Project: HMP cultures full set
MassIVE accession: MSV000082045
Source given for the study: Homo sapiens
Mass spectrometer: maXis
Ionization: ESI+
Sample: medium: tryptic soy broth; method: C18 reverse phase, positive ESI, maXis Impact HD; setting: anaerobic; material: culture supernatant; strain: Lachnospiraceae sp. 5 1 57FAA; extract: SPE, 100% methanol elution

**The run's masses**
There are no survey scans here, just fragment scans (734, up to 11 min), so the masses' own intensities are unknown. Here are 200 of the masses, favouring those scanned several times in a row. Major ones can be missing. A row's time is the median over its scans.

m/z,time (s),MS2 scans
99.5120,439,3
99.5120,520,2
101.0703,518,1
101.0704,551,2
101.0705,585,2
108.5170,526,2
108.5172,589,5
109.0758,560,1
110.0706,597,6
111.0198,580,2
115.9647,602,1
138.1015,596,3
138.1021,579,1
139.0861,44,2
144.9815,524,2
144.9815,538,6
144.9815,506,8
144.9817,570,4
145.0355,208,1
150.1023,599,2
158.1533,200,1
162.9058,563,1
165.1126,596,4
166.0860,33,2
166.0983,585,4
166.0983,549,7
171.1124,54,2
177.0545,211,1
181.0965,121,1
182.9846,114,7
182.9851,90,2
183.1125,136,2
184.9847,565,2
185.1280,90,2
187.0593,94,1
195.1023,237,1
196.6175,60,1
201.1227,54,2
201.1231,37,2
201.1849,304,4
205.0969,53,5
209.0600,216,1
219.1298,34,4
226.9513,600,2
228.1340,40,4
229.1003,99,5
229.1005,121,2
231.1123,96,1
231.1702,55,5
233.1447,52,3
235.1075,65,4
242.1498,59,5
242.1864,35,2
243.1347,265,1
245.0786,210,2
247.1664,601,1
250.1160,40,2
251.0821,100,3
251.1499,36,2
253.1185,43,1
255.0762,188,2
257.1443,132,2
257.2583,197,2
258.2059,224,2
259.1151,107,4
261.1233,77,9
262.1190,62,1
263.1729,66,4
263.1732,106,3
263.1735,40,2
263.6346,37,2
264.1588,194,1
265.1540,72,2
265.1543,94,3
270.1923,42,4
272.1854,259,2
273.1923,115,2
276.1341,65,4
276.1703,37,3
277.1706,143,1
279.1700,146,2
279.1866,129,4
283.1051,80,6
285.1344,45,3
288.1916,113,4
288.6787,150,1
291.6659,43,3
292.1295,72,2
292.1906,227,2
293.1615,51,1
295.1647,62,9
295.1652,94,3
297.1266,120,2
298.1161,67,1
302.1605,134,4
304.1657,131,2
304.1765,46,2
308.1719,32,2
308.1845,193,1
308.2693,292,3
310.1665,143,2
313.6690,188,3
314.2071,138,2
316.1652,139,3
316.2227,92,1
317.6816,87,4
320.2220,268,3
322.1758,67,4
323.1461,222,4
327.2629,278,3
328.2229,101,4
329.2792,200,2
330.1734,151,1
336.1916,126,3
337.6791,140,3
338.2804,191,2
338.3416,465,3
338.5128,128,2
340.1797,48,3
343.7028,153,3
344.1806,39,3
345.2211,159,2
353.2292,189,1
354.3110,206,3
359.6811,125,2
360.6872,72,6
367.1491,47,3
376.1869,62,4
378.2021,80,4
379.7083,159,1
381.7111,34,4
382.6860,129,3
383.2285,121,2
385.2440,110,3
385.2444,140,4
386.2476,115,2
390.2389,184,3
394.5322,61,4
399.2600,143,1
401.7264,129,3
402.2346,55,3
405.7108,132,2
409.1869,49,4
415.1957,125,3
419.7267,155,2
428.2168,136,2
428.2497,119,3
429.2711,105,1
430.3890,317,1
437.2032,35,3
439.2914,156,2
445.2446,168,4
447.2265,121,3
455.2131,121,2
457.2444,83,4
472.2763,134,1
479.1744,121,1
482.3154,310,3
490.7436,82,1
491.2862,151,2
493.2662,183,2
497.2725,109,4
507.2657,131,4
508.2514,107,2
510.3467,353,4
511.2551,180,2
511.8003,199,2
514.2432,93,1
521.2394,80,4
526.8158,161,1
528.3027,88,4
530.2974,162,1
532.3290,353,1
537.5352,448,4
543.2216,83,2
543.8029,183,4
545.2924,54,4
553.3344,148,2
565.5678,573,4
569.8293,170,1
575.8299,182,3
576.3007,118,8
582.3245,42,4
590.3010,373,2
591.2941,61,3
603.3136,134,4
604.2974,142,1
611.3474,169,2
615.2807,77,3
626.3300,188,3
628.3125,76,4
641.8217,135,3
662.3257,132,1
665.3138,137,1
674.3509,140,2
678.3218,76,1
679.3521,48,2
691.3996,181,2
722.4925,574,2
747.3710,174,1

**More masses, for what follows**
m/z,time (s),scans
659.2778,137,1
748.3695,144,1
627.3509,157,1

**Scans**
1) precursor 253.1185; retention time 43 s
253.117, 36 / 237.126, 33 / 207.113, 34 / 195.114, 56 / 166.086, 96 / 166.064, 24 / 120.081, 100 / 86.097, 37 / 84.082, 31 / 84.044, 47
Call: [M+H]+ of C12H16N2O4; probably Ser-phe, NC(CO)C(=O)NC(Cc1ccccc1)C(=O)O or a near isomer. (p = 0.76). Class: Carboxylic acids and derivatives.
Annotated peaks: 84.044 C4H6NO+ loss of C8H11NO3 | 86.097 C5H12N+ loss of C7H5NO4 | 120.081 C8H10N+ loss of C4H7NO4 | 166.086 C9H12NO2+ loss of C3H5NO2 | 195.114 C10H15N2O2+ loss of C2H2O2 | 207.113 C11H15N2O2+ loss of CH2O2 | 253.117 C12H17N2O4+ (precursor)

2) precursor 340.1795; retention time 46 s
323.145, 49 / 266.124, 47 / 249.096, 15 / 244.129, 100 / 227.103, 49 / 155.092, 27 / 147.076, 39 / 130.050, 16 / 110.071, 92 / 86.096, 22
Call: [M+H]+ of C18H21N5O2; a weak lead is Alogliptin, Cn1c(=O)cc(N2CCCC(N)C2)n(Cc2ccccc2C#N)c1=O or something close to it. A better scan would help confirm this. (p = 0.65).
Annotated peaks: 86.096 C5H12N+ | 110.071 C5H8N3+ | 155.092 C6H11N4O+ loss of C12H11NO | 227.103 C13H13N3O+• | 244.129 C13H16N4O+•
Structure candidates for C18H21N5O2 [M+H]+, most likely first: Alogliptin, Cn1c(=O)cc(N2CCCC(N)C2)n(Cc2ccccc2C#N)c1=O 38% | other 62%

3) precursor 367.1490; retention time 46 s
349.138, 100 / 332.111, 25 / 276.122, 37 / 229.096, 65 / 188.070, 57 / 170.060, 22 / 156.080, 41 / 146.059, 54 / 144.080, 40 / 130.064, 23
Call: [M+H]+ of C17H22N2O7; probably 1-beta-D-Glucopyranosyl-L-tryptophan, NC(Cc1cn(C2OC(CO)C(O)C(O)C2O)c2ccccc12)C(=O)O or a near isomer. (p = 0.83).
Annotated peaks: 130.064 C9H8N+ | 144.080 C10H10N+ | 146.059 C9H8NO+ | 156.080 C11H10N+ | 170.060 C11H8NO+ loss of C6H15NO6 | 188.070 C11H10NO2+ loss of C6H13NO5 | 229.096 C13H13N2O2+ loss of C4H10O5 | 276.122 C15H18NO4+ loss of C2H5NO3 | 332.111 C17H18NO6+ loss of H2O + NH3 | 349.138 C17H21N2O6+ loss of H2O

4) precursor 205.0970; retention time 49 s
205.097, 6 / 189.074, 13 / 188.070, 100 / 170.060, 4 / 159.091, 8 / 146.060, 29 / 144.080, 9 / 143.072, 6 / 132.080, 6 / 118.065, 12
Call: C11H12N2O2, seen as [M+H]+. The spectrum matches Tryptophan, c1[nH]c2ccccc2c1CC(N)C(=O)O (MSI level 2). The spectrum does not separate it from O=C(O)CNCc1c[nH]c2ccccc12. (Indoles and derivatives).
Annotated peaks: 118.065 C8H8N+ loss of C3H5NO2 | 132.080 C9H10N+ loss of C2H3NO2 | 144.080 C10H10N+ loss of CH3NO2 | 146.060 C9H8NO+ loss of C2H5NO | 159.091 C10H11N2+ loss of CH2O2 | 170.060 C11H8NO+ loss of H2O + NH3 | 188.070 C11H10NO2+ loss of NH3 | 205.097 C11H13N2O2+ (precursor)

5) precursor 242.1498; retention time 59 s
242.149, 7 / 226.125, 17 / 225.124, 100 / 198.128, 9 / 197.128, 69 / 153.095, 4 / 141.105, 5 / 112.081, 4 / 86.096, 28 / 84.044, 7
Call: [M+H]+ of C11H19N3O3; a weak lead is CC(C)CC1NC(=O)C(CCC(N)=O)NC1=O or something close to it. (p = 0.63). Class: Carboxylic acids and derivatives. A better scan would help confirm this.
Annotated peaks: 84.044 C4H6NO+ loss of C7H14N2O2 | 86.096 C5H12N+ loss of C6H8N2O3 | 197.128 C10H17N2O2+ loss of CH3NO | 225.124 C11H17N2O3+ loss of NH3 | 242.149 C11H20N3O3+ (precursor)

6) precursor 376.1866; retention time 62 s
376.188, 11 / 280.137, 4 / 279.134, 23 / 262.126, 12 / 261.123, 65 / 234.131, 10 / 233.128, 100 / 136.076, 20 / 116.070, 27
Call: [M+H]+ of C19H25N3O5; probably Pro-Tyr-Pro, O=C(NC(Cc1ccc(O)cc1)C(=O)N1CCCC1C(=O)O)C1CCCN1 or a near isomer. (p = 0.74).
Annotated peaks: 116.070 C5H10NO2+ | 136.076 C8H10NO+ | 233.128 C13H17N2O2+ loss of C6H9NO3 | 261.123 C14H17N2O3+ loss of C5H9NO2 | 279.134 C14H19N2O4+ loss of C5H7NO | 376.188 C19H26N3O5+ (precursor)

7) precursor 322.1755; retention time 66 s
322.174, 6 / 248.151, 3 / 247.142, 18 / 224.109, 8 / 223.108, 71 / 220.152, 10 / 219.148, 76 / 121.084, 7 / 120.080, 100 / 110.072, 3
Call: [M+H]+ of C16H23N3O4; probably Val-Phe-Gly, CC(C)C(N)C(=O)NC(Cc1ccccc1)C(=O)NCC(=O)O or a near isomer. (p = 0.79). Class: Polypeptides.
Annotated peaks: 120.080 C8H10N+ | 219.148 C13H19N2O+ loss of C3H5NO3 | 223.108 C11H15N2O3+ loss of C5H9NO | 247.142 C14H19N2O2+ loss of C2H5NO2 | 322.174 C16H24N3O4+ (precursor)

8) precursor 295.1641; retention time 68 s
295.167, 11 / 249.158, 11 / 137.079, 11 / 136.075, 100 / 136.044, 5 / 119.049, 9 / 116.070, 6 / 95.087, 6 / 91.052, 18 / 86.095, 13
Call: Tentative: H-Tyr-Leu-OH (C15H22N2O4, [M+H]+), CC(C)CC(NC(=O)C(N)Cc1ccc(O)cc1)C(=O)O, or a close isomer. Ambiguous: H-Tyr-Ile-OH (CCC(C)C(NC(=O)C(N)Cc1ccc(O)cc1)C(=O)O) fits too. Belongs to Organic acids and derivatives > Carboxylic acids and derivatives.
Annotated peaks: 119.049 C8H7O+ loss of C7H16N2O3 | 136.075 C8H10NO+ loss of C7H13NO3 | 249.158 C14H21N2O2+ loss of CH2O2 | 295.167 C15H23N2O4+ (precursor)

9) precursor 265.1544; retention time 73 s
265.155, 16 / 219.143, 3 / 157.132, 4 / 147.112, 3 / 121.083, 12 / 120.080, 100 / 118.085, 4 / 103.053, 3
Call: Phenylalanylvaline, CC(C)C(NC(=O)C(N)Cc1ccccc1)C(=O)O or a close isomer (C14H20N2O3, [M+H]+). (p = 0.92). Class: Carboxylic acids and derivatives.
Annotated peaks: 118.085 C5H12NO2+ loss of C9H9NO | 120.080 C8H10N+ loss of C6H11NO3 | 265.155 C14H21N2O3+ (precursor)

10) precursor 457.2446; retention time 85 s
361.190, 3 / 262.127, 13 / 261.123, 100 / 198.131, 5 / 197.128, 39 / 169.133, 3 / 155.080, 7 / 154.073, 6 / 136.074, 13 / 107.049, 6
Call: [M+H]+ of C24H32N4O5; a weak lead is Mabetailiamide, CC(C)C1NC(=O)C2CCCN2C(=O)C(Cc2ccc(O)cc2)NC(=O)C2CCCN2C1=O or something close to it. (p = 0.60). Class: Carboxylic acids and derivatives.
Annotated peaks: 107.049 C7H7O+ | 136.074 C8H10NO+ | 155.080 C7H11N2O2+ | 197.128 C10H17N2O2+ | 261.123 C14H17N2O3+ loss of C10H16N2O2

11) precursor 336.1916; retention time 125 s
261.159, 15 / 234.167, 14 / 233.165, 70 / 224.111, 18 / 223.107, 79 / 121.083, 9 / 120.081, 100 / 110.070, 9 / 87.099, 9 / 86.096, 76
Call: [M+H]+ of C17H25N3O4; a weak lead is Leu-Phe-Gly, CC(C)CC(N)C(=O)NC(Cc1ccccc1)C(=O)NCC(=O)O or something close to it. (p = 0.52). Class: Polypeptides.
Annotated peaks: 86.096 C5H12N+ | 110.070 C5H8N3+ | 120.081 C8H10N+ | 223.107 C11H15N2O3+ loss of C6H11NO | 233.165 C14H21N2O+ loss of C3H5NO3 | 261.159 C15H21N2O2+ loss of C2H5NO2
Structure candidates for C17H25N3O4 [M+H]+, most likely first: Leu-Phe-Gly, CC(C)CC(N)C(=O)NC(Cc1ccccc1)C(=O)NCC(=O)O 38% | Ile-Phe-Gly, CCC(C)C(N)C(=O)NC(Cc1ccccc1)C(=O)NCC(=O)O 7% | other 55%

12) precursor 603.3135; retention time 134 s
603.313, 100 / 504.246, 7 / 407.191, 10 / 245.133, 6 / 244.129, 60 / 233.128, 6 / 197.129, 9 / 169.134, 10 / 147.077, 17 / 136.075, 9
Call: [M+H]+ of C29H42N6O8; probably CC(C)C(N)C(=O)N1CCCC1C(=O)NC(Cc1ccc(O)cc1)C(=O)N1CCCC1C(=O)NC(CCC(N)=O)C(=O)O or a near isomer. (p = 0.78). Class: Polypeptides.
Annotated peaks: 136.075 C8H10NO+ | 147.077 C5H11N2O3+ | 169.134 C9H17N2O+ | 197.129 C10H17N2O2+ | 233.128 C13H17N2O2+ | 244.129 C10H18N3O4+ | 407.191 C19H27N4O6+ loss of C10H16N2O2 | 603.313 C29H43N6O8+ (precursor)

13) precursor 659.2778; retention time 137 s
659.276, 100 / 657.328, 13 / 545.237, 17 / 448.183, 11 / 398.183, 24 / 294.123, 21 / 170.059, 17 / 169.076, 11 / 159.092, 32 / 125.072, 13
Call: [M+H]+ of C29H38N8O10; probably NC(=O)CCC(NC(=O)C(CC(=O)O)NC(=O)C(Cc1c[nH]c2ccccc12)NC(=O)C1CCCN1C(=O)C(N)CC(N)=O)C(=O)O or a near isomer. (p = 0.71). Class: Polypeptides.
Annotated peaks: 159.092 C10H11N2+ | 169.076 C11H9N2+ | 170.059 C11H8NO+ | 294.123 C17H16N3O2+ | 659.276 C29H39N8O10+ (precursor)

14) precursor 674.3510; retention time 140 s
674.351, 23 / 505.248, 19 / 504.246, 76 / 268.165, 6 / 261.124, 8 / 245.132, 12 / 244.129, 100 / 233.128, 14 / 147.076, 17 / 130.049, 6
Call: [M+H]+ of C32H47N7O9; a weak lead is CC(N)C(=O)NC(C(=O)N1CCCC1C(=O)NC(Cc1ccc(O)cc1)C(=O)N1CCCC1C(=O)NC(CCC(N)=O)C(=O)O)C(C)C or something close to it. (p = 0.51).
Annotated peaks: 130.049 C5H8NO3+ | 147.076 C5H11N2O3+ | 233.128 C13H17N2O2+ | 261.124 C14H17N2O3+ | 268.165 C13H22N3O3+ | 674.351 C32H48N7O9+ (precursor)

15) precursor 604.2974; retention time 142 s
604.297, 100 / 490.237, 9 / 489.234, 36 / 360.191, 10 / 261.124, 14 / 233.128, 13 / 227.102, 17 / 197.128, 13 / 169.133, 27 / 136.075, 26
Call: [M+H]+ of C29H41N5O9; probably beta-casochemotide-1, CC(C)C(NC(=O)C1CCCN1C(=O)C(N)Cc1ccc(O)cc1)C(=O)NC(CCC(=O)O)C(=O)N1CCCC1C(=O)O or a near isomer. (p = 0.78). Class: Polypeptides.
Annotated peaks: 136.075 C8H10NO+ | 169.133 C9H17N2O+ | 197.128 C10H17N2O2+ | 227.102 C10H15N2O4+ | 233.128 C13H17N2O2+ | 261.124 C14H17N2O3+ | 360.191 C19H26N3O4+ | 489.234 C24H33N4O7+ loss of C5H9NO2 | 604.297 C29H42N5O9+ (precursor)

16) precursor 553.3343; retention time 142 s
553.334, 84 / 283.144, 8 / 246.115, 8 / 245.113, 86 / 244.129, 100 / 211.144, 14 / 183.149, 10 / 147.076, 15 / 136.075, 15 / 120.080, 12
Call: [M+H]+ of C26H44N6O7; a weak lead is CC(C)CC(N)C(=O)N1CCCC1C(=O)NC(C(=O)N1CCCC1C(=O)NC(CCC(N)=O)C(=O)O)C(C)C or something close to it. (p = 0.58).
Annotated peaks: 120.080 C8H10N+ | 136.075 C8H10NO+ | 147.076 C5H11N2O3+ | 183.149 C10H19N2O+ | 211.144 C11H19N2O2+ | 244.129 C10H18N3O4+ | 283.144 C17H19N2O2+ | 553.334 C26H45N6O7+ (precursor)

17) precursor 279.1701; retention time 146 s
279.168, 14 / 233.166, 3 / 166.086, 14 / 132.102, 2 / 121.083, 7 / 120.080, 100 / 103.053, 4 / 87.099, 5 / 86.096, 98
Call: [M+H]+, C15H22N2O3, CC(C)CC(N)C(=O)NC(Cc1ccccc1)C(=O)O, H-Leu-Phe-OH [level 2] Regioisomers cannot be ruled out by MS2. Class: Organic acids and derivatives > Carboxylic acids and derivatives.
Annotated peaks: 86.096 C5H12N+ loss of C10H11NO3 | 103.053 C8H7+ loss of C7H16N2O3 | 120.080 C8H10N+ loss of C7H13NO3 | 166.086 C9H12NO2+ loss of C6H11NO | 279.168 C15H23N2O3+ (precursor)

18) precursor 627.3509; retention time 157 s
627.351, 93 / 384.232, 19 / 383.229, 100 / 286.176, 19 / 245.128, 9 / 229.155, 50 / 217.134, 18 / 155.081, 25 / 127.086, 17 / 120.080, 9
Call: [M+H]+ of C32H46N6O7; probably Isoleucine, L-prolyl-phenylalanyl-prolylglycyl-prolyl-, CCC(C)C(NC(=O)C1CCCN1C(=O)CNC(=O)C1CCCN1C(=O)C(Cc1ccccc1)NC(=O)C1CCCN1)C(=O)O or a near isomer. (p = 0.71). Class: Polypeptides.
Annotated peaks: 120.080 C8H10N+ | 127.086 C6H11N2O+ | 155.081 C7H11N2O2+ | 217.134 C13H17N2O+ | 229.155 C11H21N2O3+ | 245.128 C14H17N2O2+ | 286.176 C13H24N3O4+ | 383.229 C18H31N4O5+ | 627.351 C32H47N6O7+ (precursor)

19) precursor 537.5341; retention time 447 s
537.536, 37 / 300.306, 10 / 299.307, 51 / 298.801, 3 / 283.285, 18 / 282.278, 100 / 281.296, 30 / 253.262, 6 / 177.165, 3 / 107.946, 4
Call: [M+H]+ of C34H68N2O2; a weak lead is N-[2-(hexadecanoylamino)ethyl]hexadecanamide, CCCCCCCCCCCCCCCC(=O)NCCNC(=O)CCCCCCCCCCCCCCC or something close to it. (p = 0.66). Class: Fatty Acyls.
Annotated peaks: 253.262 C16H33N2+ | 281.296 C18H37N2+ | 282.278 C18H36NO+ | 299.307 C18H39N2O+ | 537.536 C34H69N2O2+ (precursor)

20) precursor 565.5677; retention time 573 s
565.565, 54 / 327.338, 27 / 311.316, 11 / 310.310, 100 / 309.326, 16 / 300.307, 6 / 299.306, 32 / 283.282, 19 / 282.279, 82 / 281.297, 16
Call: [M+H]+ of C36H72N2O2; probably N-[2-(hexadecanoylamino)ethyl]octadecanamide, CCCCCCCCCCCCCCCCCC(=O)NCCNC(=O)CCCCCCCCCCCCCCC or a near isomer. (p = 0.73). Class: Fatty Acyls.
Annotated peaks: 282.279 C18H36NO+ | 299.306 C18H39N2O+ | 309.326 C20H41N2+ | 310.310 C20H40NO+ | 327.338 C20H43N2O+ | 565.565 C36H73N2O2+ (precursor)

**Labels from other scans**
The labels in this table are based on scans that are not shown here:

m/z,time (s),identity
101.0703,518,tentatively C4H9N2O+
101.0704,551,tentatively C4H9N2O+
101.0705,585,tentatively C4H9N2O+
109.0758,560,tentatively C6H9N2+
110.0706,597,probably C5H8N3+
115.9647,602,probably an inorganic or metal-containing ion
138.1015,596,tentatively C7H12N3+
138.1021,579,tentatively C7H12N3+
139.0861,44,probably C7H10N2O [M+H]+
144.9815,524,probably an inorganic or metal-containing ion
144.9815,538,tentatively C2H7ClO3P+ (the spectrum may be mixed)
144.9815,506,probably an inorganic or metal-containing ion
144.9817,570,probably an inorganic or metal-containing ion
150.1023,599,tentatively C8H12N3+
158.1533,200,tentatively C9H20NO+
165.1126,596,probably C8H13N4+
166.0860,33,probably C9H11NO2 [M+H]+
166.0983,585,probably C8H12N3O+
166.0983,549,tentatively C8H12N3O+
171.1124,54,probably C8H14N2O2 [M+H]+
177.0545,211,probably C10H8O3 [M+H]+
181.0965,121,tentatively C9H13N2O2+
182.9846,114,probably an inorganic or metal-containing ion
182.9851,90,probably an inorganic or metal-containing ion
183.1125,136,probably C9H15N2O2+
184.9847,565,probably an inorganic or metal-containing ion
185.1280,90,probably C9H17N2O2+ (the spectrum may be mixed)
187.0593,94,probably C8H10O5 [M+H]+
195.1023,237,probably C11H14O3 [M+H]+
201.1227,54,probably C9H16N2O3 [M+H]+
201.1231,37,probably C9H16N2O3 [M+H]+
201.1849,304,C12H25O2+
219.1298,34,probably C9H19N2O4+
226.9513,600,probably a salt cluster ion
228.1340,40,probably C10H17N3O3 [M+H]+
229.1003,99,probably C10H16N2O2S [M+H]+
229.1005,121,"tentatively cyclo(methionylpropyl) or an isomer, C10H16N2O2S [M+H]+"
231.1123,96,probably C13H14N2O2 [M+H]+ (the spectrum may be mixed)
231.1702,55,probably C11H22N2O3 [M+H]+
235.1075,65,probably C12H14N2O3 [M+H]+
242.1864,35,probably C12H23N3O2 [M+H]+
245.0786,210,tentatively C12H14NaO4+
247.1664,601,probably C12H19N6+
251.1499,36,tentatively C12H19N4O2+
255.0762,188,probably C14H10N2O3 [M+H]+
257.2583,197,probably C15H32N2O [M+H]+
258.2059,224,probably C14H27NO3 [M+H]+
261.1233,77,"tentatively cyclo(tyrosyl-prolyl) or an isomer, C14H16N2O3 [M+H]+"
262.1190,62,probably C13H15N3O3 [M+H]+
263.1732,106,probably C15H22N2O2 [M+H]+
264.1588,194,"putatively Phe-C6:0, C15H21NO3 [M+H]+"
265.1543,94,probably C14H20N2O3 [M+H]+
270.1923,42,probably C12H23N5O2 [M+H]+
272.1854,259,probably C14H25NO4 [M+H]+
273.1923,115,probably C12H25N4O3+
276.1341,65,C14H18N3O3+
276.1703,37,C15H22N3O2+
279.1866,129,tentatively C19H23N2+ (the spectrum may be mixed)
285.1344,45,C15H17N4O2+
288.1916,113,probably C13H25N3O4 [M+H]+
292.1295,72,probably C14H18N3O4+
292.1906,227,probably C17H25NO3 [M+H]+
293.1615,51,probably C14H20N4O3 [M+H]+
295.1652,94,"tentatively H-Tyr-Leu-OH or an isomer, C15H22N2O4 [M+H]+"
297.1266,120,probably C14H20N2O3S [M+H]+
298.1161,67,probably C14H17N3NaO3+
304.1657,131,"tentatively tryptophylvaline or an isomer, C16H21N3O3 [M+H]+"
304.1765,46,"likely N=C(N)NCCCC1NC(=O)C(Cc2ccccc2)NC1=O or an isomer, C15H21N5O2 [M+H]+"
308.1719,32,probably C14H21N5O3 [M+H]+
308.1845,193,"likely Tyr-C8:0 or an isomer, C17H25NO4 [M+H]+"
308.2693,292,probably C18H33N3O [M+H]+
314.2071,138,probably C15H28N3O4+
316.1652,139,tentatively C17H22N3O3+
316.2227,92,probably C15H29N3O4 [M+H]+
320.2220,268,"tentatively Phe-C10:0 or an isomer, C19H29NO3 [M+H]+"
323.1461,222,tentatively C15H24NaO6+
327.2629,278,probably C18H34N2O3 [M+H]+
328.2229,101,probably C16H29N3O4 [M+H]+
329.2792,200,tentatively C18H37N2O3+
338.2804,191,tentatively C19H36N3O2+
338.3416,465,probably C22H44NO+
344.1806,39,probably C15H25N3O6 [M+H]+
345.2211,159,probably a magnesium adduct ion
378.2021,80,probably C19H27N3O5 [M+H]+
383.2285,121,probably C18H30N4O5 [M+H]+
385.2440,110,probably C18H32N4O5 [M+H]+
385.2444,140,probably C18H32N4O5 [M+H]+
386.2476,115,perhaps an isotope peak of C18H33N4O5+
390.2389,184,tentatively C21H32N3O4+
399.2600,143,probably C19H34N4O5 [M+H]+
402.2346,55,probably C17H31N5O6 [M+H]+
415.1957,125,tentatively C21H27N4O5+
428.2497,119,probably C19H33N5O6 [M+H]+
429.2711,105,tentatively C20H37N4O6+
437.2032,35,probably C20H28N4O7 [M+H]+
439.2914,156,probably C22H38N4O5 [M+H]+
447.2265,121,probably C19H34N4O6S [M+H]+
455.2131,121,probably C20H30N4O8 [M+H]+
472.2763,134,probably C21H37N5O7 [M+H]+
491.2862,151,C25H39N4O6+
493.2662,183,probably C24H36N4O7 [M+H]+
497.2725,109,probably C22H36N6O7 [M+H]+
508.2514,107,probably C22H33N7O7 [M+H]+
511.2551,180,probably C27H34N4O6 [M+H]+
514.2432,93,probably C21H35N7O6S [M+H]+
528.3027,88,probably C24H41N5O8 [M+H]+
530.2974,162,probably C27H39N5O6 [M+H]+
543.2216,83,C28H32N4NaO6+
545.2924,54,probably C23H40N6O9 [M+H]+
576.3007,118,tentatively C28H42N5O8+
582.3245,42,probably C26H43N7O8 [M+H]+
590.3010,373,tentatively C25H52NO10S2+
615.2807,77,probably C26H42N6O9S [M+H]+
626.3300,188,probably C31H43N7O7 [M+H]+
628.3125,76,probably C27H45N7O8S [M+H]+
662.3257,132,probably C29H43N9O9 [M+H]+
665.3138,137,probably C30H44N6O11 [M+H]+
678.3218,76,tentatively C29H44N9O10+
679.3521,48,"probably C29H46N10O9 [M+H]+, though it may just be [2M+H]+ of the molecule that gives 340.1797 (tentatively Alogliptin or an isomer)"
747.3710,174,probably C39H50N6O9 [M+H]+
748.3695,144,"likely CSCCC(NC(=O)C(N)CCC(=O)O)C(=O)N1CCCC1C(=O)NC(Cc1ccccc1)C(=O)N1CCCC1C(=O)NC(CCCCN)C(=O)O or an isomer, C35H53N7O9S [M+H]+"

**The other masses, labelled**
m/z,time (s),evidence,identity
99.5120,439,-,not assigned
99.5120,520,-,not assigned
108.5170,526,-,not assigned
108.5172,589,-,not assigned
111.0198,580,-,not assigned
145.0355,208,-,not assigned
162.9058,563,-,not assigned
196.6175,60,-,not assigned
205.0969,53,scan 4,"putatively Tryptophan or an isomer, C11H12N2O2 [M+H]+"
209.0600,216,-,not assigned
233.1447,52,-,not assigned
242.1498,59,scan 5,"tentatively CC(C)CC1NC(=O)C(CCC(N)=O)NC1=O or an isomer, C11H19N3O3 [M+H]+"
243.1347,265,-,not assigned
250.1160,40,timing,probably [M+Na]+ of the molecule that gives 228.1340 (C10H17N3O3)
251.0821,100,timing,probably [M+Na]+ of the molecule that gives 229.1003 (C10H16N2O2S)
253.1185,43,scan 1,"likely Ser-phe or an isomer, C12H16N2O4 [M+H]+"
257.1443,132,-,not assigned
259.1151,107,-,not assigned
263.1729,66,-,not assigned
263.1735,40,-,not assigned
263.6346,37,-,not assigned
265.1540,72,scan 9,"Phenylalanylvaline or an isomer, C14H20N2O3 [M+H]+"
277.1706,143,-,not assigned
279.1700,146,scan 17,"putatively H-Leu-Phe-OH or an isomer, C15H22N2O3 [M+H]+"
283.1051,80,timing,probably [M+Na]+ of the molecule that gives 261.1233 (tentatively cyclo(tyrosyl-prolyl) or an isomer)
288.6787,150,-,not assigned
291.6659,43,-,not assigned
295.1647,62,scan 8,"tentatively H-Tyr-Leu-OH or an isomer, C15H22N2O4 [M+H]+"
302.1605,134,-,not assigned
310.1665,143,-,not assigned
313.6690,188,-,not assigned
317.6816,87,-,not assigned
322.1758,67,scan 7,"likely Val-Phe-Gly or an isomer, C16H23N3O4 [M+H]+"
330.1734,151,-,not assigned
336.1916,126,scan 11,"tentatively Leu-Phe-Gly or an isomer, C17H25N3O4 [M+H]+"
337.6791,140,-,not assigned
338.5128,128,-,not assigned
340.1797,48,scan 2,"tentatively Alogliptin or an isomer, C18H21N5O2 [M+H]+"
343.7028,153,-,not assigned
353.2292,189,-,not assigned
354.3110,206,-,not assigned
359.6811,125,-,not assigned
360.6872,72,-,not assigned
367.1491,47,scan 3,"likely 1-beta-D-Glucopyranosyl-L-tryptophan or an isomer, C17H22N2O7 [M+H]+"
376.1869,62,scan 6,"likely Pro-Tyr-Pro or an isomer, C19H25N3O5 [M+H]+"
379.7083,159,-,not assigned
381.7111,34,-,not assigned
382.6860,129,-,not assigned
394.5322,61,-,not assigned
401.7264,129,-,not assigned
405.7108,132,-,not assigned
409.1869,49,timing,probably [2M+H]+ of the molecule that gives 205.0969 (putatively Tryptophan or an isomer)
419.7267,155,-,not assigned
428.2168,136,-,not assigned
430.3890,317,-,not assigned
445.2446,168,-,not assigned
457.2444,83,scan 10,"tentatively Mabetailiamide or an isomer, C24H32N4O5 [M+H]+"
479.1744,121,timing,probably [2M+Na]+ of the molecule that gives 229.1005 (tentatively cyclo(methionylpropyl) or an isomer)
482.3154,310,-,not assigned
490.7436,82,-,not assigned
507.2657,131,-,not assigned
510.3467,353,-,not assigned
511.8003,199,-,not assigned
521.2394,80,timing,probably [2M+H]+ of the molecule that gives 261.1233 (tentatively cyclo(tyrosyl-prolyl) or an isomer)
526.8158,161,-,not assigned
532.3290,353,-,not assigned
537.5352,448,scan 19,"tentatively N-[2-(hexadecanoylamino)ethyl]hexadecanamide or an isomer, C34H68N2O2 [M+H]+, usually a lab contaminant"
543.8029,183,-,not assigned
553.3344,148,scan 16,"tentatively CC(C)CC(N)C(=O)N1CCCC1C(=O)NC(C(=O)N1CCCC1C(=O)NC(CCC(N)=O)C(=O)O)C(C)C or an isomer, C26H44N6O7 [M+H]+"
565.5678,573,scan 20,"likely N-[2-(hexadecanoylamino)ethyl]octadecanamide or an isomer, C36H72N2O2 [M+H]+, usually a lab contaminant"
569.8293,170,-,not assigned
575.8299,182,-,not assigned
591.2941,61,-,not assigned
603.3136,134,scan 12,"likely CC(C)C(N)C(=O)N1CCCC1C(=O)NC(Cc1ccc(O)cc1)C(=O)N1CCCC1C(=O)NC(CCC(N)=O)C(=O)O or an isomer, C29H42N6O8 [M+H]+"
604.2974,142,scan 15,"likely beta-casochemotide-1 or an isomer, C29H41N5O9 [M+H]+"
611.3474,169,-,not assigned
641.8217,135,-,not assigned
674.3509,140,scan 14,"tentatively CC(N)C(=O)NC(C(=O)N1CCCC1C(=O)NC(Cc1ccc(O)cc1)C(=O)N1CCCC1C(=O)NC(CCC(N)=O)C(=O)O)C(C)C or an isomer, C32H47N7O9 [M+H]+"
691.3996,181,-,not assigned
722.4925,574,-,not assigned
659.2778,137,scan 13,"likely NC(=O)CCC(NC(=O)C(CC(=O)O)NC(=O)C(Cc1c[nH]c2ccccc12)NC(=O)C1CCCN1C(=O)C(N)CC(N)=O)C(=O)O or an isomer, C29H38N8O10 [M+H]+"
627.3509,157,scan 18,"likely Isoleucine, L-prolyl-phenylalanyl-prolylglycyl-prolyl- or an isomer, C32H46N6O7 [M+H]+"

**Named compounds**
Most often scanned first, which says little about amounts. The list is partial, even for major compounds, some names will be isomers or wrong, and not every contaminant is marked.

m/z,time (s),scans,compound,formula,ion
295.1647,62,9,tentatively H-Tyr-Leu-OH or an isomer,C15H22N2O4,[M+H]+
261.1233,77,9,tentatively cyclo(tyrosyl-prolyl) or an isomer,C14H16N2O3,[M+H]+
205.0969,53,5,putatively Tryptophan or an isomer,C11H12N2O2,[M+H]+
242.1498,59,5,tentatively CC(C)CC1NC(=O)C(CCC(N)=O)NC1=O or an isomer,C11H19N3O3,[M+H]+
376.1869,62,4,likely Pro-Tyr-Pro or an isomer,C19H25N3O5,[M+H]+
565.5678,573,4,"likely N-[2-(hexadecanoylamino)ethyl]octadecanamide or an isomer, usually a lab contaminant",C36H72N2O2,[M+H]+
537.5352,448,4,"tentatively N-[2-(hexadecanoylamino)ethyl]hexadecanamide or an isomer, usually a lab contaminant",C34H68N2O2,[M+H]+
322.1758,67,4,likely Val-Phe-Gly or an isomer,C16H23N3O4,[M+H]+
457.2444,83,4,tentatively Mabetailiamide or an isomer,C24H32N4O5,[M+H]+
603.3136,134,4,likely CC(C)C(N)C(=O)N1CCCC1C(=O)NC(Cc1ccc(O)cc1)C(=O)N1CCCC1C(=O)NC(CCC(N)=O)C(=O)O or an isomer,C29H42N6O8,[M+H]+
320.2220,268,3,tentatively Phe-C10:0 or an isomer,C19H29NO3,[M+H]+
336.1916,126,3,tentatively Leu-Phe-Gly or an isomer,C17H25N3O4,[M+H]+
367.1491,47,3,likely 1-beta-D-Glucopyranosyl-L-tryptophan or an isomer,C17H22N2O7,[M+H]+
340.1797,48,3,tentatively Alogliptin or an isomer,C18H21N5O2,[M+H]+
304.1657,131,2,tentatively tryptophylvaline or an isomer,C16H21N3O3,[M+H]+
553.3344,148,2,tentatively CC(C)CC(N)C(=O)N1CCCC1C(=O)NC(C(=O)N1CCCC1C(=O)NC(CCC(N)=O)C(=O)O)C(C)C or an isomer,C26H44N6O7,[M+H]+
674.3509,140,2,tentatively CC(N)C(=O)NC(C(=O)N1CCCC1C(=O)NC(Cc1ccc(O)cc1)C(=O)N1CCCC1C(=O)NC(CCC(N)=O)C(=O)O)C(C)C or an isomer,C32H47N7O9,[M+H]+
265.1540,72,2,Phenylalanylvaline or an isomer,C14H20N2O3,[M+H]+
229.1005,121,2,tentatively cyclo(methionylpropyl) or an isomer,C10H16N2O2S,[M+H]+
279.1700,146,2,putatively H-Leu-Phe-OH or an isomer,C15H22N2O3,[M+H]+
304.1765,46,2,likely N=C(N)NCCCC1NC(=O)C(Cc2ccccc2)NC1=O or an isomer,C15H21N5O2,[M+H]+
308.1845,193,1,likely Tyr-C8:0 or an isomer,C17H25NO4,[M+H]+
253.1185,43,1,likely Ser-phe or an isomer,C12H16N2O4,[M+H]+
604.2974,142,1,likely beta-casochemotide-1 or an isomer,C29H41N5O9,[M+H]+
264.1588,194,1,putatively Phe-C6:0,C15H21NO3,[M+H]+
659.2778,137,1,likely NC(=O)CCC(NC(=O)C(CC(=O)O)NC(=O)C(Cc1c[nH]c2ccccc12)NC(=O)C1CCCN1C(=O)C(N)CC(N)=O)C(=O)O or an isomer,C29H38N8O10,[M+H]+
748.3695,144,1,likely CSCCC(NC(=O)C(N)CCC(=O)O)C(=O)N1CCCC1C(=O)NC(Cc1ccccc1)C(=O)N1CCCC1C(=O)NC(CCCCN)C(=O)O or an isomer,C35H53N7O9S,[M+H]+
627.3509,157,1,"likely Isoleucine, L-prolyl-phenylalanyl-prolylglycyl-prolyl- or an isomer",C32H46N6O7,[M+H]+